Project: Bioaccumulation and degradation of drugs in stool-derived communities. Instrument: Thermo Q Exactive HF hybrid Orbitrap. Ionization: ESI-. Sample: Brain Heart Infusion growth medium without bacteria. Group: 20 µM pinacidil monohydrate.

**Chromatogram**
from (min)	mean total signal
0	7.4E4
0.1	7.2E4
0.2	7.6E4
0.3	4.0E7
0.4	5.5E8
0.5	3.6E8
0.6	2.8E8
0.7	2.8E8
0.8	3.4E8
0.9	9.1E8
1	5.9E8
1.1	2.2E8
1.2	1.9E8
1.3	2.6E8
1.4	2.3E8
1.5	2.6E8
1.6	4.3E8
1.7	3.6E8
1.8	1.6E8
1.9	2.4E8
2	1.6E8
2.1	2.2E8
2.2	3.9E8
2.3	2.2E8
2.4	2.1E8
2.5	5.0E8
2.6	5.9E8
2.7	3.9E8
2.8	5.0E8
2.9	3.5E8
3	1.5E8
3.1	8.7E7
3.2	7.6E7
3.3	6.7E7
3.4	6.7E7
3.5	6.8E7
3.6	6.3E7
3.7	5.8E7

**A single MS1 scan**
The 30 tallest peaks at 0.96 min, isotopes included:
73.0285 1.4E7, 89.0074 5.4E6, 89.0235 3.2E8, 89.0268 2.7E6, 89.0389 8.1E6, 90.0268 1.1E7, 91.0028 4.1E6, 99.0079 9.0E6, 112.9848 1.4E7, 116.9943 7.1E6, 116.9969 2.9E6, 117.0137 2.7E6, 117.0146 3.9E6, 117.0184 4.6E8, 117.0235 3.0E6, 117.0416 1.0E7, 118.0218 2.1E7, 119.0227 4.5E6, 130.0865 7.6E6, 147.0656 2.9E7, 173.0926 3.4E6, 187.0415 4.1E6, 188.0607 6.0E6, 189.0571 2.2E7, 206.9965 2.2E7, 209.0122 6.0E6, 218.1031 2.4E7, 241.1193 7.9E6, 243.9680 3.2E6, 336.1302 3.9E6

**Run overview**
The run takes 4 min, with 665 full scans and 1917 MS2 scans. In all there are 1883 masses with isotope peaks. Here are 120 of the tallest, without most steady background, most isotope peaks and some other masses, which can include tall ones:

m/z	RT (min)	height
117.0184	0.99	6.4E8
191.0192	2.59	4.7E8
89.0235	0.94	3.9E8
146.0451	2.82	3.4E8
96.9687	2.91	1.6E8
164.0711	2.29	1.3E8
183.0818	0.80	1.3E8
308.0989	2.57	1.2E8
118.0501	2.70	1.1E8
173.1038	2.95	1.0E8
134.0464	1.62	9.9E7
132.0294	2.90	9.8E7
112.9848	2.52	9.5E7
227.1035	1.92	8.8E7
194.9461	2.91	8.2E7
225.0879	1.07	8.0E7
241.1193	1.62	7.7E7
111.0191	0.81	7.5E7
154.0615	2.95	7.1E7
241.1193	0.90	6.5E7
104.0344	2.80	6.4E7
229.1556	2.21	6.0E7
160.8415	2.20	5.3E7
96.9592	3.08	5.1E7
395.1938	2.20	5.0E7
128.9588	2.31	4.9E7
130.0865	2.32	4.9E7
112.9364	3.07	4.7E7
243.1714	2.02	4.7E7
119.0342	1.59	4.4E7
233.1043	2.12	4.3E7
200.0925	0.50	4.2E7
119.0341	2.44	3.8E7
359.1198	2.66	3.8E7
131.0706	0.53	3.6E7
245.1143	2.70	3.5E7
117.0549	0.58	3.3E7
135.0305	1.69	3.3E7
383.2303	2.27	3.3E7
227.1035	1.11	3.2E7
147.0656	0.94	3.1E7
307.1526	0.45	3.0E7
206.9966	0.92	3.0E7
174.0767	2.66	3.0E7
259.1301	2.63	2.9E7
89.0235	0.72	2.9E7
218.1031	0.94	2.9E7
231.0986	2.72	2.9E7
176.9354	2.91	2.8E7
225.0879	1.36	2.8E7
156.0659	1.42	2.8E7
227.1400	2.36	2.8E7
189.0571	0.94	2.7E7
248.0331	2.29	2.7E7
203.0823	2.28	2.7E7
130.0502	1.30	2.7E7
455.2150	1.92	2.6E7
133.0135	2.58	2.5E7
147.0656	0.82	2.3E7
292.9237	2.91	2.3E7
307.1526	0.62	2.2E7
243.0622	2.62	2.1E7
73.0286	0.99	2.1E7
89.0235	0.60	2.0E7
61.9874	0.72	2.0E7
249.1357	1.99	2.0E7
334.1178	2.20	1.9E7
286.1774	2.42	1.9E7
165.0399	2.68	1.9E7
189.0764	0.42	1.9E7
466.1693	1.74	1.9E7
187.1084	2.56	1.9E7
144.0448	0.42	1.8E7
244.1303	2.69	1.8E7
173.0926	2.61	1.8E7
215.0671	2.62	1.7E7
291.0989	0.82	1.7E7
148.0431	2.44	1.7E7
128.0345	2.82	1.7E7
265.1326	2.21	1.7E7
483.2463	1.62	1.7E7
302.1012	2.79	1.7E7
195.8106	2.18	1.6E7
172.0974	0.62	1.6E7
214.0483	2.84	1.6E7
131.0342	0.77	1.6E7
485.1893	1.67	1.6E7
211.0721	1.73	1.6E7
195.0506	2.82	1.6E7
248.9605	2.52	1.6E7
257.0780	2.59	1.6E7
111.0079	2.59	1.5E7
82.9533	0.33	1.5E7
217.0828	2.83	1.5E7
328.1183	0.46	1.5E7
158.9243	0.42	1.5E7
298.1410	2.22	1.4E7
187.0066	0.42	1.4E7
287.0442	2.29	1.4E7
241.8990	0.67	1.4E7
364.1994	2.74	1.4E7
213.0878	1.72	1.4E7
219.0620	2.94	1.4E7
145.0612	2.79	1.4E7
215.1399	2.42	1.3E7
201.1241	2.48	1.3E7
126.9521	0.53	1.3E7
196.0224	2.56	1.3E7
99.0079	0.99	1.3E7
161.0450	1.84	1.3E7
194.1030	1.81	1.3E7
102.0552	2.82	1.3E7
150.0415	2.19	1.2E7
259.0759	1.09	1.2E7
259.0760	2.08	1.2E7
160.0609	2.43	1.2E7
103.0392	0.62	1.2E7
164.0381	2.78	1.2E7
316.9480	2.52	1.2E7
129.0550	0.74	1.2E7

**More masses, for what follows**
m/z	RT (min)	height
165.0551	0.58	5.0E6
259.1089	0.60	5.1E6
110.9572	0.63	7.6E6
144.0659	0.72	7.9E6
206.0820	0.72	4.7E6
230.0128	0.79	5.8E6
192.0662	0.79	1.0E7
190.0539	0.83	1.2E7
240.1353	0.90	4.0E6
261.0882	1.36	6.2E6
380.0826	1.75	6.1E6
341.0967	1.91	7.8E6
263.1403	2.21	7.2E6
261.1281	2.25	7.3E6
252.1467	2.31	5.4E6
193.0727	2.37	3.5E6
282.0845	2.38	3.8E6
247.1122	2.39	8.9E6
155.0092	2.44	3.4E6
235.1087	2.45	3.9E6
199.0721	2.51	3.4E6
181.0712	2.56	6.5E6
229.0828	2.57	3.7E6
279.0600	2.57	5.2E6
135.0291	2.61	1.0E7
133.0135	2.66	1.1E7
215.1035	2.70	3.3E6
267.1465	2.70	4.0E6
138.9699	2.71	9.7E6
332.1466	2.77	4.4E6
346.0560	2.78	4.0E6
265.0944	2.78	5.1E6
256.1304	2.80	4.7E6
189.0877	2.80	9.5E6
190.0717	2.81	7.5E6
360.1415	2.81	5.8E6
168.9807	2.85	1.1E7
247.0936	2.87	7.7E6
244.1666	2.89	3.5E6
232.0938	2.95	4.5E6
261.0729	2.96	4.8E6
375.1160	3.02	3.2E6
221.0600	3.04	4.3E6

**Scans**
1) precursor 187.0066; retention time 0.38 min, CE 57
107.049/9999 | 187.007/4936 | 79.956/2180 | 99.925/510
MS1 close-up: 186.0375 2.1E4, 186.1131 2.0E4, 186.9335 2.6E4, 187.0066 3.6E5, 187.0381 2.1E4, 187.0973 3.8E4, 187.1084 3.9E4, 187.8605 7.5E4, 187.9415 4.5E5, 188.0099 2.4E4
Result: Likely p-Cresol sulfate, Cc1ccc(OS(=O)(=O)O)cc1 (C7H8O4S, [M-H]-). Confidence 0.73.
Possible structures for C7H8O4S [M-H]- (probability):
  p-Cresol sulfate, Cc1ccc(OS(=O)(=O)O)cc1, p=73%
  o-cresol sulfate, Cc1ccccc1OS(=O)(=O)O, p=5%
  something else, p=22%
Peak formulas, by exact mass:
  107.049 C7H7O- (*Oc1ccc(C)cc1)
  187.007 precursor

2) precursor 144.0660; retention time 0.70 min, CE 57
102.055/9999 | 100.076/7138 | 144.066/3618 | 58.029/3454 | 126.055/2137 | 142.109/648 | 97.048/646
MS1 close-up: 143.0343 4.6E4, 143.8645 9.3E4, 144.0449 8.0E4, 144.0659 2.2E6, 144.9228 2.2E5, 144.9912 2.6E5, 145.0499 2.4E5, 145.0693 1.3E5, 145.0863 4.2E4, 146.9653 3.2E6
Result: Likely 4-acetamidobutanoate, CC(=O)NCCCC(=O)O (C6H11NO3, [M-H]-). Confidence 0.89.
Possible structures for C6H11NO3 [M-H]- (probability):
  4-acetamidobutanoate, CC(=O)NCCCC(=O)O, p=89%
  something else, p=11%
Peak formulas, by exact mass:
  58.029 C2H4NO-
  100.076 C5H10NO-
  102.055 C4H8NO2-
  126.055 C6H8NO2-
  144.066 precursor

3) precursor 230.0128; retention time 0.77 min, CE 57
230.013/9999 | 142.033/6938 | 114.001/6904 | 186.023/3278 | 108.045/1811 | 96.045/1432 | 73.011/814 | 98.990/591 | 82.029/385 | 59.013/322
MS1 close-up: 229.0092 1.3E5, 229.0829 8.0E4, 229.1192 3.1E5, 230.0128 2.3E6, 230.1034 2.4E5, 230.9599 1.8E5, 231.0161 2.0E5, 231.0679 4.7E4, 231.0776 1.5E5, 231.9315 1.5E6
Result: Tentatively O=C(O)C1CSC2(C(=O)O)CCC(=O)N12 (C8H9NO5S, [M-H]-). Confidence 0.54.
Possible structures for C8H9NO5S [M-H]- (probability):
  O=C(O)C1CSC2(C(=O)O)CCC(=O)N12, p=54%
  something else, p=46%
Peak formulas, by exact mass:
  59.013 C2H3O2-
  73.011 C3H5S-
  82.029 C4H4NO-
  96.045 C5H6NO-
  98.990 C4H3OS-
  108.045 C6H6NO-
  114.001 C4H4NOS-
  142.033 C6H8NOS-
  186.023 C7H8NO3S-
  230.013 precursor

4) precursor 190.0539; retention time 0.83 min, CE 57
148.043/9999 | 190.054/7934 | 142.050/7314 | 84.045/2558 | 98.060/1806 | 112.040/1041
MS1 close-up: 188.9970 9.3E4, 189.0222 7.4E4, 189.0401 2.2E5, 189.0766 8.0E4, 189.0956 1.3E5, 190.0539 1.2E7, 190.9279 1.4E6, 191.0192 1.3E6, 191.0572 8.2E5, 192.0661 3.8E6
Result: [M-H]-, C7H13NO3S, CSCCC(N=C(C)O)C(=O)O, N-acetyl-dl-methionine [level 2].
Peak formulas, by exact mass:
  84.045 C4H6NO-
  98.060 C5H8NO-
  112.040 C5H6NO2-
  142.050 C6H8NO3-
  148.043 C5H10NO2S-
  190.054 precursor

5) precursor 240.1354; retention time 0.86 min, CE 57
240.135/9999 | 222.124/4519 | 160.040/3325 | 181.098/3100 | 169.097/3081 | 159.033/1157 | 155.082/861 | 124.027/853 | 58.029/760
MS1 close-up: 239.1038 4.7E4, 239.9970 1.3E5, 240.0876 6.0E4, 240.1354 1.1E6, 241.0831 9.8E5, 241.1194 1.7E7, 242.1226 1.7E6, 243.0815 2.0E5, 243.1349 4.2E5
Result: Tentatively CC(C)CC1NC(=O)C(CCC(N)=O)NC1=O or a related isomer (C11H19N3O3, [M-H]-). Confidence 0.57.
Peak formulas, by exact mass:
  58.029 C2H4NO-
  155.082 C7H11N2O2-
  169.097 C8H13N2O2-
  181.098 C9H13N2O2-
  222.124 C11H16N3O2-
  240.135 precursor

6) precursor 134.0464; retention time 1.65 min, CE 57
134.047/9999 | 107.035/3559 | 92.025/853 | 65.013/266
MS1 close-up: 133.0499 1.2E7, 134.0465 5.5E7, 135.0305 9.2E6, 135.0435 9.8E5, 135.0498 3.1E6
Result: Tentatively Adenine, Nc1nc[nH]c2ncnc1-2 (C5H5N5, [M-H]-). A better scan would help confirm this. Confidence 0.61.
Possible structures for C5H5N5 [M-H]- (probability):
  Adenine, Nc1nc[nH]c2ncnc1-2, p=61%
  something else, p=39%
Peak formulas, by exact mass:
  65.013 C3HN2-
  92.025 C4H2N3-
  107.035 C4H3N4-
  134.047 precursor

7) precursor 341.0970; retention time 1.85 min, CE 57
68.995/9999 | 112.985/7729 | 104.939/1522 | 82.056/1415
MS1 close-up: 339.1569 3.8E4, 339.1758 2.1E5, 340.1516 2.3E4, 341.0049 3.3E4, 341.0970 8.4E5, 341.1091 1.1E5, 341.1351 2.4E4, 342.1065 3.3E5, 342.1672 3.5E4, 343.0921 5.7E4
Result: Likely Pyroglutamylvaline, CC(C)C(NC(=O)C1CCC(=O)N1)C(=O)O or a close isomer (C10H16N2O4, [M+CF3COO]-). This ion alone may not settle the call. Confidence 0.79.
Peak formulas, by exact mass:
  68.995 CF3-
  112.985 C2F3O2-

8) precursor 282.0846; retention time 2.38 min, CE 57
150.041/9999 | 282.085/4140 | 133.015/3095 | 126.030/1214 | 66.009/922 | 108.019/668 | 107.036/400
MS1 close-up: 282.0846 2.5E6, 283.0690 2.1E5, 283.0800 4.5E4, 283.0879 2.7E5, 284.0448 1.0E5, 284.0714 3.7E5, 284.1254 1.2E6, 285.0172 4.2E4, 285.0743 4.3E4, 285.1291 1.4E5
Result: Putatively Guanosine (C10H13N5O5, [M-H]-): Nc1nc(=O)c2ncn(C3OC(CO)C(O)C3O)c2[nH]1.
Peak formulas, by exact mass:
  108.019 C4H2N3O-
  126.030 C4H4N3O2-
  150.041 C5H4N5O- (*n1cnc2c(=O)nc(N)[nH]c21)
  282.085 precursor

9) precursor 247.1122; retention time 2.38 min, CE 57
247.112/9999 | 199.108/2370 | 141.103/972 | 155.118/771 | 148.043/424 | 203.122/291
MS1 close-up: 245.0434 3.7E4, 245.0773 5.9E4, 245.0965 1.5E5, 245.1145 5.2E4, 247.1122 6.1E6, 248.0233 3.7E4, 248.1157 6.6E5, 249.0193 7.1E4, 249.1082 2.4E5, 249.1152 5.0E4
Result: Likely CSCCC(NC(=O)C(N)C(C)C)C(=O)O or a close isomer (C10H20N2O3S, [M-H]-). Confidence 0.84.
Peak formulas, by exact mass:
  141.103 C7H13N2O-
  148.043 C5H10NO2S-
  155.118 C8H15N2O-
  199.108 C9H15N2O3-
  203.122 C9H19N2OS-
  247.112 precursor

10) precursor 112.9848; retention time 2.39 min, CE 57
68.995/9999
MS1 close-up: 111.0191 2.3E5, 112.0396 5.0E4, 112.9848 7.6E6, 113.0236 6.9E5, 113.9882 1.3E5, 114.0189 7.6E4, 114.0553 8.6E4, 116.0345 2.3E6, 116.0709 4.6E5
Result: Likely Trifluoroacetic acid, O=C(O)C(F)(F)F (C2HF3O2, [M-H]-). Confidence 0.82.
Possible structures for C2HF3O2 [M-H]- (probability):
  Trifluoroacetic acid, O=C(O)C(F)(F)F, p=82%
  something else, p=18%
Peak formulas, by exact mass:
  68.995 CF3-

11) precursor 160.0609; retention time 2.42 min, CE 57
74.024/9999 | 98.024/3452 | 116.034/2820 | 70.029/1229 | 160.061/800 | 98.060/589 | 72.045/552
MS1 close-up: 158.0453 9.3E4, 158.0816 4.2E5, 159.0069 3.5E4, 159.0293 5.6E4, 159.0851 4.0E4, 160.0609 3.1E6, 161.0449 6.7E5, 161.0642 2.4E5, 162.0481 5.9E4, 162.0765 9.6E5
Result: [M-H]- of C6H11NO4; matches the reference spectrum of CC(=O)NC(C(=O)O)C(C)O. Regioisomers cannot be ruled out by MS2.
Peak formulas, by exact mass:
  70.029 C3H4NO-
  72.045 C3H6NO-
  74.024 C2H4NO2- glycinate
  98.024 C4H4NO2-
  116.034 C4H6NO3-
  160.061 precursor

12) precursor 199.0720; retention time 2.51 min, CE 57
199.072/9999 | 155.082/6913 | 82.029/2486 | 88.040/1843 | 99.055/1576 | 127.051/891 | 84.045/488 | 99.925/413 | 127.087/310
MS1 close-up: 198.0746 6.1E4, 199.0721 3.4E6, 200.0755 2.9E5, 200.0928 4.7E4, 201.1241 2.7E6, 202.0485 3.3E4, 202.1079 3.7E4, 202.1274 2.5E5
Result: Likely 2-[[(2S)-5-oxopyrrolidine-2-carbonyl]amino]propanoic acid, CC(NC(=O)C1CCC(=O)N1)C(=O)O or a close isomer (C8H12N2O4, [M-H]-). Confidence 0.73.
Peak formulas, by exact mass:
  82.029 C4H4NO-
  84.045 C4H6NO-
  88.040 C3H6NO2-
  99.055 C4H7N2O-
  127.051 C5H7N2O2-
  127.087 C6H11N2O-
  155.082 C7H11N2O2-
  199.072 precursor

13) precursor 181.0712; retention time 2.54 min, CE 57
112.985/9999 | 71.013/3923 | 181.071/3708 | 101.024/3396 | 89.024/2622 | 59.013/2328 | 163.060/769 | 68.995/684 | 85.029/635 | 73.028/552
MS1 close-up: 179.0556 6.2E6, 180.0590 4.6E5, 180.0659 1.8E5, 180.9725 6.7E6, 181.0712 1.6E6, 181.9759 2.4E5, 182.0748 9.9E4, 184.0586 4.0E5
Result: Likely Mannitol, OCC(O)C(O)C(O)C(O)CO or a close isomer (C6H14O6, [M-H]-). Confidence 0.88. Likely class: Organooxygen compounds. The spectrum may be mixed.
Peak formulas, by exact mass:
  59.013 C2H3O2-
  71.013 C3H3O2-
  73.028 C3H5O2-
  85.029 C4H5O2-
  89.024 C3H5O3-
  101.024 C4H5O3-
  163.060 C6H11O5-
  181.071 precursor

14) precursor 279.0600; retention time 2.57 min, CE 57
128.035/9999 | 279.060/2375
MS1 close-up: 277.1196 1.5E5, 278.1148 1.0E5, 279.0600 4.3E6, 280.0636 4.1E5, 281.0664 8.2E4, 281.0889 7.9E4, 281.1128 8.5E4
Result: Tentatively PyroGlu-Glu, O=C(O)CCC(NC(=O)C1CCC(=O)N1)C(=O)O or a related isomer (C10H14N2O6, [M+Na-2H]-). This ion alone may not settle the call. Confidence 0.65.
Peak formulas, by exact mass:
  128.035 C5H6NO3-
  279.060 precursor

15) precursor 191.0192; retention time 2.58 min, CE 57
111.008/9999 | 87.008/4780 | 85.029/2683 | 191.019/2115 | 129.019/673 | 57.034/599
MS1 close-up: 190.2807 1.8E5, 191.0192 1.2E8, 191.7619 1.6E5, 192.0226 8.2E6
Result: Putatively Citric acid (C6H8O7, [M-H]-): O=C(O)CC(O)(CC(=O)O)C(=O)O.
Peak formulas, by exact mass:
  57.034 C3H5O-
  85.029 C4H5O2-
  87.008 C3H3O3-
  111.008 C5H3O3-
  129.019 C5H5O4-
  191.019 precursor

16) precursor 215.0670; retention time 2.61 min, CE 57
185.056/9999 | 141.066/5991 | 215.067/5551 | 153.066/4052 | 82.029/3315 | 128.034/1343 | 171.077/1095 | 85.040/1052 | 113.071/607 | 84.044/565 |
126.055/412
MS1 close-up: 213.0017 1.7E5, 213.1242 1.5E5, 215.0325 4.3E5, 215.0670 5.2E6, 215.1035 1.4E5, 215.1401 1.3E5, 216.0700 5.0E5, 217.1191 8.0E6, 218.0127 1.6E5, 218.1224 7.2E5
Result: Likely O=C1CCC(C(=O)NC(CO)C(=O)O)N1 or a close isomer (C8H12N2O5, [M-H]-). Confidence 0.72.
Peak formulas, by exact mass:
  82.029 C4H4NO-
  84.044 C4H6NO-
  85.040 C3H5N2O-
  113.071 C5H9N2O-
  126.055 C6H8NO2-
  128.034 C5H6NO3-
  141.066 C6H9N2O2-
  153.066 C7H9N2O2-
  171.077 C7H11N2O3-
  185.056 C7H9N2O4-
  215.067 precursor

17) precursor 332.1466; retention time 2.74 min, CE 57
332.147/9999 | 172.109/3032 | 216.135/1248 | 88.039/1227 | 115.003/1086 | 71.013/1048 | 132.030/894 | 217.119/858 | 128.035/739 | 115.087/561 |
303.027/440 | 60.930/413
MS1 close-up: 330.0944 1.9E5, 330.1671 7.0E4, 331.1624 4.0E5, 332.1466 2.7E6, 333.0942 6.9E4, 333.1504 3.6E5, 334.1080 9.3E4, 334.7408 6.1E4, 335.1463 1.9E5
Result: Tentatively Val-Thr-Asp, CC(C)C(N)C(=O)NC(C(=O)NC(CC(=O)O)C(=O)O)C(C)O or a related isomer (C13H23N3O7, [M-H]-). Confidence 0.50. Likely class: Polypeptides.
Peak formulas, by exact mass:
  71.013 C3H3O2-
  88.039 C3H6NO2-
  115.003 C4H3O4-
  115.087 C5H11N2O-
  128.035 C5H6NO3-
  132.030 C4H6NO4-
  172.109 C7H14N3O2-
  216.135 C9H18N3O3-
  217.119 C9H17N2O4-
  332.147 precursor

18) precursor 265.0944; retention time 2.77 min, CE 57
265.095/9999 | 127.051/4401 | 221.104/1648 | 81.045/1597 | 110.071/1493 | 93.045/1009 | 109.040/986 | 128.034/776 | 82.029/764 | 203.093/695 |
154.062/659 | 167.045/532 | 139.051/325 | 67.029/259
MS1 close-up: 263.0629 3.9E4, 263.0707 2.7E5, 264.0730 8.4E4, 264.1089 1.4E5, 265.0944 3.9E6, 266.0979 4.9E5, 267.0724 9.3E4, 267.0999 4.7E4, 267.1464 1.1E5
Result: Likely O=C1CCC(C(=O)NC(Cc2cnc[nH]2)C(=O)O)N1 or a close isomer (C11H14N4O4, [M-H]-). Confidence 0.71.
Peak formulas, by exact mass:
  67.029 C3H3N2-
  81.045 C4H5N2-
  82.029 C4H4NO-
  93.045 C5H5N2-
  109.040 C5H5N2O-
  110.071 C5H8N3-
  127.051 C5H7N2O2-
  128.034 C5H6NO3-
  139.051 C6H7N2O2-
  154.062 C6H8N3O2-
  167.045 C7H7N2O3-
  203.093 C10H11N4O-
  221.104 C10H13N4O2-
  265.095 precursor

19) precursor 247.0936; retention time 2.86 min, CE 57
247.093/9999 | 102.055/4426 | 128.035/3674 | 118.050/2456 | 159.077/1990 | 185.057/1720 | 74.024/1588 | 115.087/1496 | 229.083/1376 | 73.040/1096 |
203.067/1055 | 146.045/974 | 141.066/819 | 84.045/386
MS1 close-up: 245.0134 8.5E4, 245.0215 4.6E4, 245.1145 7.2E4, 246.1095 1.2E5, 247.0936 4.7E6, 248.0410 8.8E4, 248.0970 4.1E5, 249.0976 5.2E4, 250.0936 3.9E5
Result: Tentatively Thr-Glu, CC(O)C(N)C(=O)NC(CCC(=O)O)C(=O)O or a related isomer (C9H16N2O6, [M-H]-). Confidence 0.66. Likely class: Carboxylic acids and derivatives.
Peak formulas, by exact mass:
  73.040 C2H5N2O-
  74.024 C2H4NO2-
  84.045 C4H6NO-
  102.055 C4H8NO2-
  115.087 C5H11N2O-
  118.050 C4H8NO3-
  128.035 C5H6NO3-
  141.066 C6H9N2O2-
  146.045 C5H8NO4-
  159.077 C6H11N2O3-
  185.057 C7H9N2O4-
  203.067 C7H11N2O5-
  229.083 C9H13N2O5-
  247.093 precursor

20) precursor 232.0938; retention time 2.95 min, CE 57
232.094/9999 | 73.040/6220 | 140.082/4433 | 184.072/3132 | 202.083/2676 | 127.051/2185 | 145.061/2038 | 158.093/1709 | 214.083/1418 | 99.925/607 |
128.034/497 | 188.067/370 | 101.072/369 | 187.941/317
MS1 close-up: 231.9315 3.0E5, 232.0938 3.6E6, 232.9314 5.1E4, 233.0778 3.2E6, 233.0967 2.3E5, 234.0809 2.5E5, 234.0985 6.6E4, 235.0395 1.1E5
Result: Tentatively Ser-Gln, NC(=O)CCC(NC(=O)C(N)CO)C(=O)O or a related isomer (C8H15N3O5, [M-H]-). Confidence 0.70.
Peak formulas, by exact mass:
  73.040 C2H5N2O-
  101.072 C4H9N2O-
  127.051 C5H7N2O2-
  128.034 C5H6NO3-
  140.082 C6H10N3O-
  145.061 C5H9N2O3-
  158.093 C6H12N3O2-
  184.072 C7H10N3O3-
  188.067 C6H10N3O4-
  202.083 C7H12N3O4-
  214.083 C8H12N3O4-
  232.094 precursor

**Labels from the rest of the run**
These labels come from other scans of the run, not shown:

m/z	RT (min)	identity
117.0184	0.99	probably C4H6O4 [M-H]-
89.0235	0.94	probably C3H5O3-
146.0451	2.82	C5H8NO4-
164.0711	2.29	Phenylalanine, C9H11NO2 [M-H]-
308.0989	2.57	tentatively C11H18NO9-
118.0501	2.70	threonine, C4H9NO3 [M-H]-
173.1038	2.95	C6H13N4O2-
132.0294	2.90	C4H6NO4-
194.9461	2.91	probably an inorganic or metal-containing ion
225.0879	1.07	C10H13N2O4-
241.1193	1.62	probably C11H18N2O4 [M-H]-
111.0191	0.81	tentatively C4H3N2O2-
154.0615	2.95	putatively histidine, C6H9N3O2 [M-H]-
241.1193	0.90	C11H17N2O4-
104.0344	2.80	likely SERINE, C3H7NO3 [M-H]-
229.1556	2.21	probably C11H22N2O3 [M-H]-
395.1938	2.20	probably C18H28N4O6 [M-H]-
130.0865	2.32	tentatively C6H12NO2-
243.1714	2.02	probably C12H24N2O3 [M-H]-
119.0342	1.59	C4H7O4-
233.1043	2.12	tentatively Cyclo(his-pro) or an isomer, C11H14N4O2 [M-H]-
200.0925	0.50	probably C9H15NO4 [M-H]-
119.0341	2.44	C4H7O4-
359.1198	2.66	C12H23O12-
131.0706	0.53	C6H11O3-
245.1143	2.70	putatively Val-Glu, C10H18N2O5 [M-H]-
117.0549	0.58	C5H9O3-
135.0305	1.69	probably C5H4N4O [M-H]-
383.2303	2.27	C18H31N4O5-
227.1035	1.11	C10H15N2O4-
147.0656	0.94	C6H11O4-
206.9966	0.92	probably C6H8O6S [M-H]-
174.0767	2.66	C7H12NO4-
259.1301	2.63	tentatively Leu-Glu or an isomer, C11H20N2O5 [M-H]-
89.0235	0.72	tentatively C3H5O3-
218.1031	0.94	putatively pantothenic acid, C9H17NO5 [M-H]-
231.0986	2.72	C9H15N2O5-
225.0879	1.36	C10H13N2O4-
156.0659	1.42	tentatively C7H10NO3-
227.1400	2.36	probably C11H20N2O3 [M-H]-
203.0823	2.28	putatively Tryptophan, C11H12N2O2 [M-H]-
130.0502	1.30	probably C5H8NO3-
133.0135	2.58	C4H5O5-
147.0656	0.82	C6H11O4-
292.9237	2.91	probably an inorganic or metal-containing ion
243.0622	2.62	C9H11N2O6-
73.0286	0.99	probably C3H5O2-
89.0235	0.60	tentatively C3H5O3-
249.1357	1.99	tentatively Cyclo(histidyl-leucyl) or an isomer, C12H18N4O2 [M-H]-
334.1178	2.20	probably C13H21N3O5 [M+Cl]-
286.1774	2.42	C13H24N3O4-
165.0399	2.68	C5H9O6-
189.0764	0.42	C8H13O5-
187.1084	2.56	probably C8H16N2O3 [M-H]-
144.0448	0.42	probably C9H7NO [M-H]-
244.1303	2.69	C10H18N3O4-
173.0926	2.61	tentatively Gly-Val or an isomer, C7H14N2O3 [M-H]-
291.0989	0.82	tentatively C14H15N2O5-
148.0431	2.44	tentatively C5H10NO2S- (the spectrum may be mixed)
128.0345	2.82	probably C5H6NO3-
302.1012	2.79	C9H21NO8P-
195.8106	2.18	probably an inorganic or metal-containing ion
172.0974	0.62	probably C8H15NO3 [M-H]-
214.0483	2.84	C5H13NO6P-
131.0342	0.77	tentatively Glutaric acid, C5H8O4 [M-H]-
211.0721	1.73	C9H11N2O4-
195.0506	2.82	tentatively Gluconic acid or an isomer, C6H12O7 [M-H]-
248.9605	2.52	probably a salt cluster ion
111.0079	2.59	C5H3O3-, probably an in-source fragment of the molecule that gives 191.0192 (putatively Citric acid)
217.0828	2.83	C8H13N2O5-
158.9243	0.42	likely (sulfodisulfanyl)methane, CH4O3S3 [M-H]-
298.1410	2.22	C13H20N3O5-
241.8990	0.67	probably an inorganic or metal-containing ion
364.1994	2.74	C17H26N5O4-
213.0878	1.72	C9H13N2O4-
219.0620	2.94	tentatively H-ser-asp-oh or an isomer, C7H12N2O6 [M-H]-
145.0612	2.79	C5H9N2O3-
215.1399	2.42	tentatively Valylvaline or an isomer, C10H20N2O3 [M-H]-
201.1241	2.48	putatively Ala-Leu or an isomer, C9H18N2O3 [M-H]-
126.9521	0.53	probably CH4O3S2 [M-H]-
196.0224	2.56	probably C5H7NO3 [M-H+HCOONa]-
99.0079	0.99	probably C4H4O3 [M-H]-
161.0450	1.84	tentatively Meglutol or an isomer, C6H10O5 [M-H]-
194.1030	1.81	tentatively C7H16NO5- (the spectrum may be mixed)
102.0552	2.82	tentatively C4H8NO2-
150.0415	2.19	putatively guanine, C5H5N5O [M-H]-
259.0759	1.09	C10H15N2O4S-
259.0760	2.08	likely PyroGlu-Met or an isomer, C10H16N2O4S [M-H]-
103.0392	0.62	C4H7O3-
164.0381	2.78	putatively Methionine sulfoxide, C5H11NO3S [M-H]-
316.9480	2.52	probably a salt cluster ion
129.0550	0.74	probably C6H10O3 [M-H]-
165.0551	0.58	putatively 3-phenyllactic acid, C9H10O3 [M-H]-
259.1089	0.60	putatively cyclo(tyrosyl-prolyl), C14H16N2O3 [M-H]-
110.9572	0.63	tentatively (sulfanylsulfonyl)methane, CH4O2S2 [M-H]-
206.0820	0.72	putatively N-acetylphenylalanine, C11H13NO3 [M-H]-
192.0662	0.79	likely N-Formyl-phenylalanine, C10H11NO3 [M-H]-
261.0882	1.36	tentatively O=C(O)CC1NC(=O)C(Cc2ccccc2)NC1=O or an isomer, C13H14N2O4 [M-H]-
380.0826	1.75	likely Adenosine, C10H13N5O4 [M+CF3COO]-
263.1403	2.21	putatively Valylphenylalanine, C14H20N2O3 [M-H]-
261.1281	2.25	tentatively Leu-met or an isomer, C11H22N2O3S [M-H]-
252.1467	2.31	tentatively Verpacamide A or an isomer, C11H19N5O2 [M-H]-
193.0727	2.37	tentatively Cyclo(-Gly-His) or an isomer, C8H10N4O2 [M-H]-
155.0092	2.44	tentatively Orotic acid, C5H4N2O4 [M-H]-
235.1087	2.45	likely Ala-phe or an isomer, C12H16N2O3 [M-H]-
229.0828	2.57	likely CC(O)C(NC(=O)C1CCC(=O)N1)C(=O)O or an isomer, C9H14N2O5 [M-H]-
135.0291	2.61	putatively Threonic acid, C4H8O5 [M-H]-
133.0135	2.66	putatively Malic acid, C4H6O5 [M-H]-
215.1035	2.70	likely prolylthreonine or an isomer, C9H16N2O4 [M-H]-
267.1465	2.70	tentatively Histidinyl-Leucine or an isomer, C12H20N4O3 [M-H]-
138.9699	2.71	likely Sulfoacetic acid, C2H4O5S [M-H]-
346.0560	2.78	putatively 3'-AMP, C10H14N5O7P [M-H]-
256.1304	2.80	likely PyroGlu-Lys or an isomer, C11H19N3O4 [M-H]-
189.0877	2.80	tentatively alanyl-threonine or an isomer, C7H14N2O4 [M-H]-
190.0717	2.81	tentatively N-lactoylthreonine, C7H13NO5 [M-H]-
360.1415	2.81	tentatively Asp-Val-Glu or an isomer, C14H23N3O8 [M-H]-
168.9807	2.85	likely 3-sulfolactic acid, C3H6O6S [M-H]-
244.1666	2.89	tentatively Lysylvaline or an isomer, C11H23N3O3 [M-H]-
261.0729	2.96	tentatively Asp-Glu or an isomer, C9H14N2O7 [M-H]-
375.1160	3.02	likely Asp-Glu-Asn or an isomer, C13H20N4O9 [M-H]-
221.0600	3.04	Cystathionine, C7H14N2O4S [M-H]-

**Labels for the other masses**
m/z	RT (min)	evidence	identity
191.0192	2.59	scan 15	putatively Citric acid, C6H8O7 [M-H]-
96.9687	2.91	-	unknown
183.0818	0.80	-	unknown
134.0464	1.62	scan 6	tentatively Adenine, C5H5N5 [M-H]-
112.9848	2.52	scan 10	likely Trifluoroacetic acid, C2HF3O2 [M-H]-, usually a lab contaminant
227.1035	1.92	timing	probably [M-H]- of the molecule that gives 341.0967 (likely Pyroglutamylvaline or an isomer)
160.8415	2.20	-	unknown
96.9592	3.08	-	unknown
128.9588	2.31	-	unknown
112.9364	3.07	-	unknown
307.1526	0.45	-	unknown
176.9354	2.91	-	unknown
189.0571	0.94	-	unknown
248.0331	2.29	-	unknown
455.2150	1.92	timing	probably [2M-H]- of the molecule that gives 341.0967 (likely Pyroglutamylvaline or an isomer)
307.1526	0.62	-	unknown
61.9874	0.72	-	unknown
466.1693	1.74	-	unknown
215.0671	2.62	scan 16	likely O=C1CCC(C(=O)NC(CO)C(=O)O)N1 or an isomer, C8H12N2O5 [M-H]-
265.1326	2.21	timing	probably [M+Cl]- of the molecule that gives 229.1556 (C11H22N2O3)
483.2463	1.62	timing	probably [2M-H]- of the molecule that gives 241.1193 (C11H18N2O4)
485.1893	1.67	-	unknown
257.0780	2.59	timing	probably [M-H]- of the molecule that gives 279.0600 (tentatively PyroGlu-Glu or an isomer)
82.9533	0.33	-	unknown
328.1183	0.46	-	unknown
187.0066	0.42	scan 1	likely p-Cresol sulfate, C7H8O4S [M-H]-
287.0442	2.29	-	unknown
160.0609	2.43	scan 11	putatively CC(=O)NC(C(=O)O)C(C)O, C6H11NO4 [M-H]-
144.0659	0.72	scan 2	likely 4-acetamidobutanoate, C6H11NO3 [M-H]-
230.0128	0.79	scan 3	tentatively O=C(O)C1CSC2(C(=O)O)CCC(=O)N12, C8H9NO5S [M-H]-
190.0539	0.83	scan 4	putatively N-acetyl-dl-methionine, C7H13NO3S [M-H]-
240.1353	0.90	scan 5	tentatively CC(C)CC1NC(=O)C(CCC(N)=O)NC1=O or an isomer, C11H19N3O3 [M-H]-
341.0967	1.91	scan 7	likely Pyroglutamylvaline or an isomer, C10H16N2O4 [M+CF3COO]-
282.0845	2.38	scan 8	putatively Guanosine, C10H13N5O5 [M-H]-
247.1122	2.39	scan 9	likely CSCCC(NC(=O)C(N)C(C)C)C(=O)O or an isomer, C10H20N2O3S [M-H]-
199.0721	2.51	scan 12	likely 2-[[(2S)-5-oxopyrrolidine-2-carbonyl]amino]propanoic acid or an isomer, C8H12N2O4 [M-H]-
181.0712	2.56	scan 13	likely Mannitol or an isomer, C6H14O6 [M-H]- (the spectrum may be mixed)
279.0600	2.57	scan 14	tentatively PyroGlu-Glu or an isomer, C10H14N2O6 [M+Na-2H]-
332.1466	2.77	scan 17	tentatively Val-Thr-Asp or an isomer, C13H23N3O7 [M-H]-
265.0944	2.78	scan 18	likely O=C1CCC(C(=O)NC(Cc2cnc[nH]2)C(=O)O)N1 or an isomer, C11H14N4O4 [M-H]-
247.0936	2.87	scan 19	tentatively Thr-Glu or an isomer, C9H16N2O6 [M-H]-
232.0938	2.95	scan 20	tentatively Ser-Gln or an isomer, C8H15N3O5 [M-H]-

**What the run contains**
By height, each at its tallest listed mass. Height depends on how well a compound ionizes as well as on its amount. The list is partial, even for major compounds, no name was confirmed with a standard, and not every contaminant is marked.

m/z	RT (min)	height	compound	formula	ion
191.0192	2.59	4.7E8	putatively Citric acid	C6H8O7	[M-H]-
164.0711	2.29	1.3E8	Phenylalanine	C9H11NO2	[M-H]-
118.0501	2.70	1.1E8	threonine	C4H9NO3	[M-H]-
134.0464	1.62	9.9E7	tentatively Adenine	C5H5N5	[M-H]-
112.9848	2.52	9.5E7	likely Trifluoroacetic acid, usually a lab contaminant	C2HF3O2	[M-H]-
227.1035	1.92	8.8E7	likely Pyroglutamylvaline or an isomer	C10H16N2O4	probably [M-H]-
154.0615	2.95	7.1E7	putatively histidine	C6H9N3O2	[M-H]-
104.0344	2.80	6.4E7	likely SERINE	C3H7NO3	[M-H]-
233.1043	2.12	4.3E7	tentatively Cyclo(his-pro) or an isomer	C11H14N4O2	[M-H]-
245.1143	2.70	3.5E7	putatively Val-Glu	C10H18N2O5	[M-H]-
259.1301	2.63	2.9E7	tentatively Leu-Glu or an isomer	C11H20N2O5	[M-H]-
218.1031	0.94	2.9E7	putatively pantothenic acid	C9H17NO5	[M-H]-
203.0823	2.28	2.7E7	putatively Tryptophan	C11H12N2O2	[M-H]-
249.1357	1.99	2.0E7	tentatively Cyclo(histidyl-leucyl) or an isomer	C12H18N4O2	[M-H]-
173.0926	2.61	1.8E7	tentatively Gly-Val or an isomer	C7H14N2O3	[M-H]-
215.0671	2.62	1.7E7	likely O=C1CCC(C(=O)NC(CO)C(=O)O)N1 or an isomer	C8H12N2O5	[M-H]-
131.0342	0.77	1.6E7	tentatively Glutaric acid	C5H8O4	[M-H]-
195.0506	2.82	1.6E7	tentatively Gluconic acid or an isomer	C6H12O7	[M-H]-
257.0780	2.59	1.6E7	tentatively PyroGlu-Glu or an isomer	C10H14N2O6	probably [M-H]-
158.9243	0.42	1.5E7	likely (sulfodisulfanyl)methane	CH4O3S3	[M-H]-
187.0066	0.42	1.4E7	likely p-Cresol sulfate	C7H8O4S	[M-H]-
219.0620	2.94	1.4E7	tentatively H-ser-asp-oh or an isomer	C7H12N2O6	[M-H]-
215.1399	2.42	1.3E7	tentatively Valylvaline or an isomer	C10H20N2O3	[M-H]-
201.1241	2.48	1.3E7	putatively Ala-Leu or an isomer	C9H18N2O3	[M-H]-
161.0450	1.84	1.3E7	tentatively Meglutol or an isomer	C6H10O5	[M-H]-
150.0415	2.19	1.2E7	putatively guanine	C5H5N5O	[M-H]-
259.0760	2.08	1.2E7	likely PyroGlu-Met or an isomer	C10H16N2O4S	[M-H]-
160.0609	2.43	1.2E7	putatively CC(=O)NC(C(=O)O)C(C)O	C6H11NO4	[M-H]-
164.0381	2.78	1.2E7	putatively Methionine sulfoxide	C5H11NO3S	[M-H]-
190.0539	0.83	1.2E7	putatively N-acetyl-dl-methionine	C7H13NO3S	[M-H]-
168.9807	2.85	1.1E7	likely 3-sulfolactic acid	C3H6O6S	[M-H]-
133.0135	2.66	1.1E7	putatively Malic acid	C4H6O5	[M-H]-
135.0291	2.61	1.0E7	putatively Threonic acid	C4H8O5	[M-H]-
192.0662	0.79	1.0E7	likely N-Formyl-phenylalanine	C10H11NO3	[M-H]-
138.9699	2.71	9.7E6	likely Sulfoacetic acid	C2H4O5S	[M-H]-
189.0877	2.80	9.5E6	tentatively alanyl-threonine or an isomer	C7H14N2O4	[M-H]-
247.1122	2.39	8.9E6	likely CSCCC(NC(=O)C(N)C(C)C)C(=O)O or an isomer	C10H20N2O3S	[M-H]-
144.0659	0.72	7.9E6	likely 4-acetamidobutanoate	C6H11NO3	[M-H]-
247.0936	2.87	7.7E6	tentatively Thr-Glu or an isomer	C9H16N2O6	[M-H]-
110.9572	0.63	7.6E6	tentatively (sulfanylsulfonyl)methane	CH4O2S2	[M-H]-
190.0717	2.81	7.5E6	tentatively N-lactoylthreonine	C7H13NO5	[M-H]-
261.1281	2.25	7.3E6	tentatively Leu-met or an isomer	C11H22N2O3S	[M-H]-
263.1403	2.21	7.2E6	putatively Valylphenylalanine	C14H20N2O3	[M-H]-
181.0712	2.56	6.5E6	likely Mannitol or an isomer (the spectrum may be mixed)	C6H14O6	[M-H]-
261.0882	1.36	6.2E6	tentatively O=C(O)CC1NC(=O)C(Cc2ccccc2)NC1=O or an isomer	C13H14N2O4	[M-H]-
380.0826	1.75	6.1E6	likely Adenosine	C10H13N5O4	[M+CF3COO]-
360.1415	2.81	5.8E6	tentatively Asp-Val-Glu or an isomer	C14H23N3O8	[M-H]-
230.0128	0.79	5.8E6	tentatively O=C(O)C1CSC2(C(=O)O)CCC(=O)N12	C8H9NO5S	[M-H]-
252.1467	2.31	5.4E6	tentatively Verpacamide A or an isomer	C11H19N5O2	[M-H]-
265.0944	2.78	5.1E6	likely O=C1CCC(C(=O)NC(Cc2cnc[nH]2)C(=O)O)N1 or an isomer	C11H14N4O4	[M-H]-
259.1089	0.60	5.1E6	putatively cyclo(tyrosyl-prolyl)	C14H16N2O3	[M-H]-
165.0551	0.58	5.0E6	putatively 3-phenyllactic acid	C9H10O3	[M-H]-
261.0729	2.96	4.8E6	tentatively Asp-Glu or an isomer	C9H14N2O7	[M-H]-
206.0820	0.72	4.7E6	putatively N-acetylphenylalanine	C11H13NO3	[M-H]-
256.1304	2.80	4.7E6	likely PyroGlu-Lys or an isomer	C11H19N3O4	[M-H]-
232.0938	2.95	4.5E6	tentatively Ser-Gln or an isomer	C8H15N3O5	[M-H]-
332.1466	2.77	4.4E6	tentatively Val-Thr-Asp or an isomer	C13H23N3O7	[M-H]-
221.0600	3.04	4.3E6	Cystathionine	C7H14N2O4S	[M-H]-
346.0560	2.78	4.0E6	putatively 3'-AMP	C10H14N5O7P	[M-H]-
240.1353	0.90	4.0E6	tentatively CC(C)CC1NC(=O)C(CCC(N)=O)NC1=O or an isomer	C11H19N3O3	[M-H]-
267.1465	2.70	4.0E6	tentatively Histidinyl-Leucine or an isomer	C12H20N4O3	[M-H]-
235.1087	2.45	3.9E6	likely Ala-phe or an isomer	C12H16N2O3	[M-H]-
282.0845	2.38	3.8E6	putatively Guanosine	C10H13N5O5	[M-H]-
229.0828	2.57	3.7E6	likely CC(O)C(NC(=O)C1CCC(=O)N1)C(=O)O or an isomer	C9H14N2O5	[M-H]-
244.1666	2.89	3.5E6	tentatively Lysylvaline or an isomer	C11H23N3O3	[M-H]-
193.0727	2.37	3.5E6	tentatively Cyclo(-Gly-His) or an isomer	C8H10N4O2	[M-H]-
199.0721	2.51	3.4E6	likely 2-[[(2S)-5-oxopyrrolidine-2-carbonyl]amino]propanoic acid or an isomer	C8H12N2O4	[M-H]-
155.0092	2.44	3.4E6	tentatively Orotic acid	C5H4N2O4	[M-H]-
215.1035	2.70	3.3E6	likely prolylthreonine or an isomer	C9H16N2O4	[M-H]-
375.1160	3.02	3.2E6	likely Asp-Glu-Asn or an isomer	C13H20N4O9	[M-H]-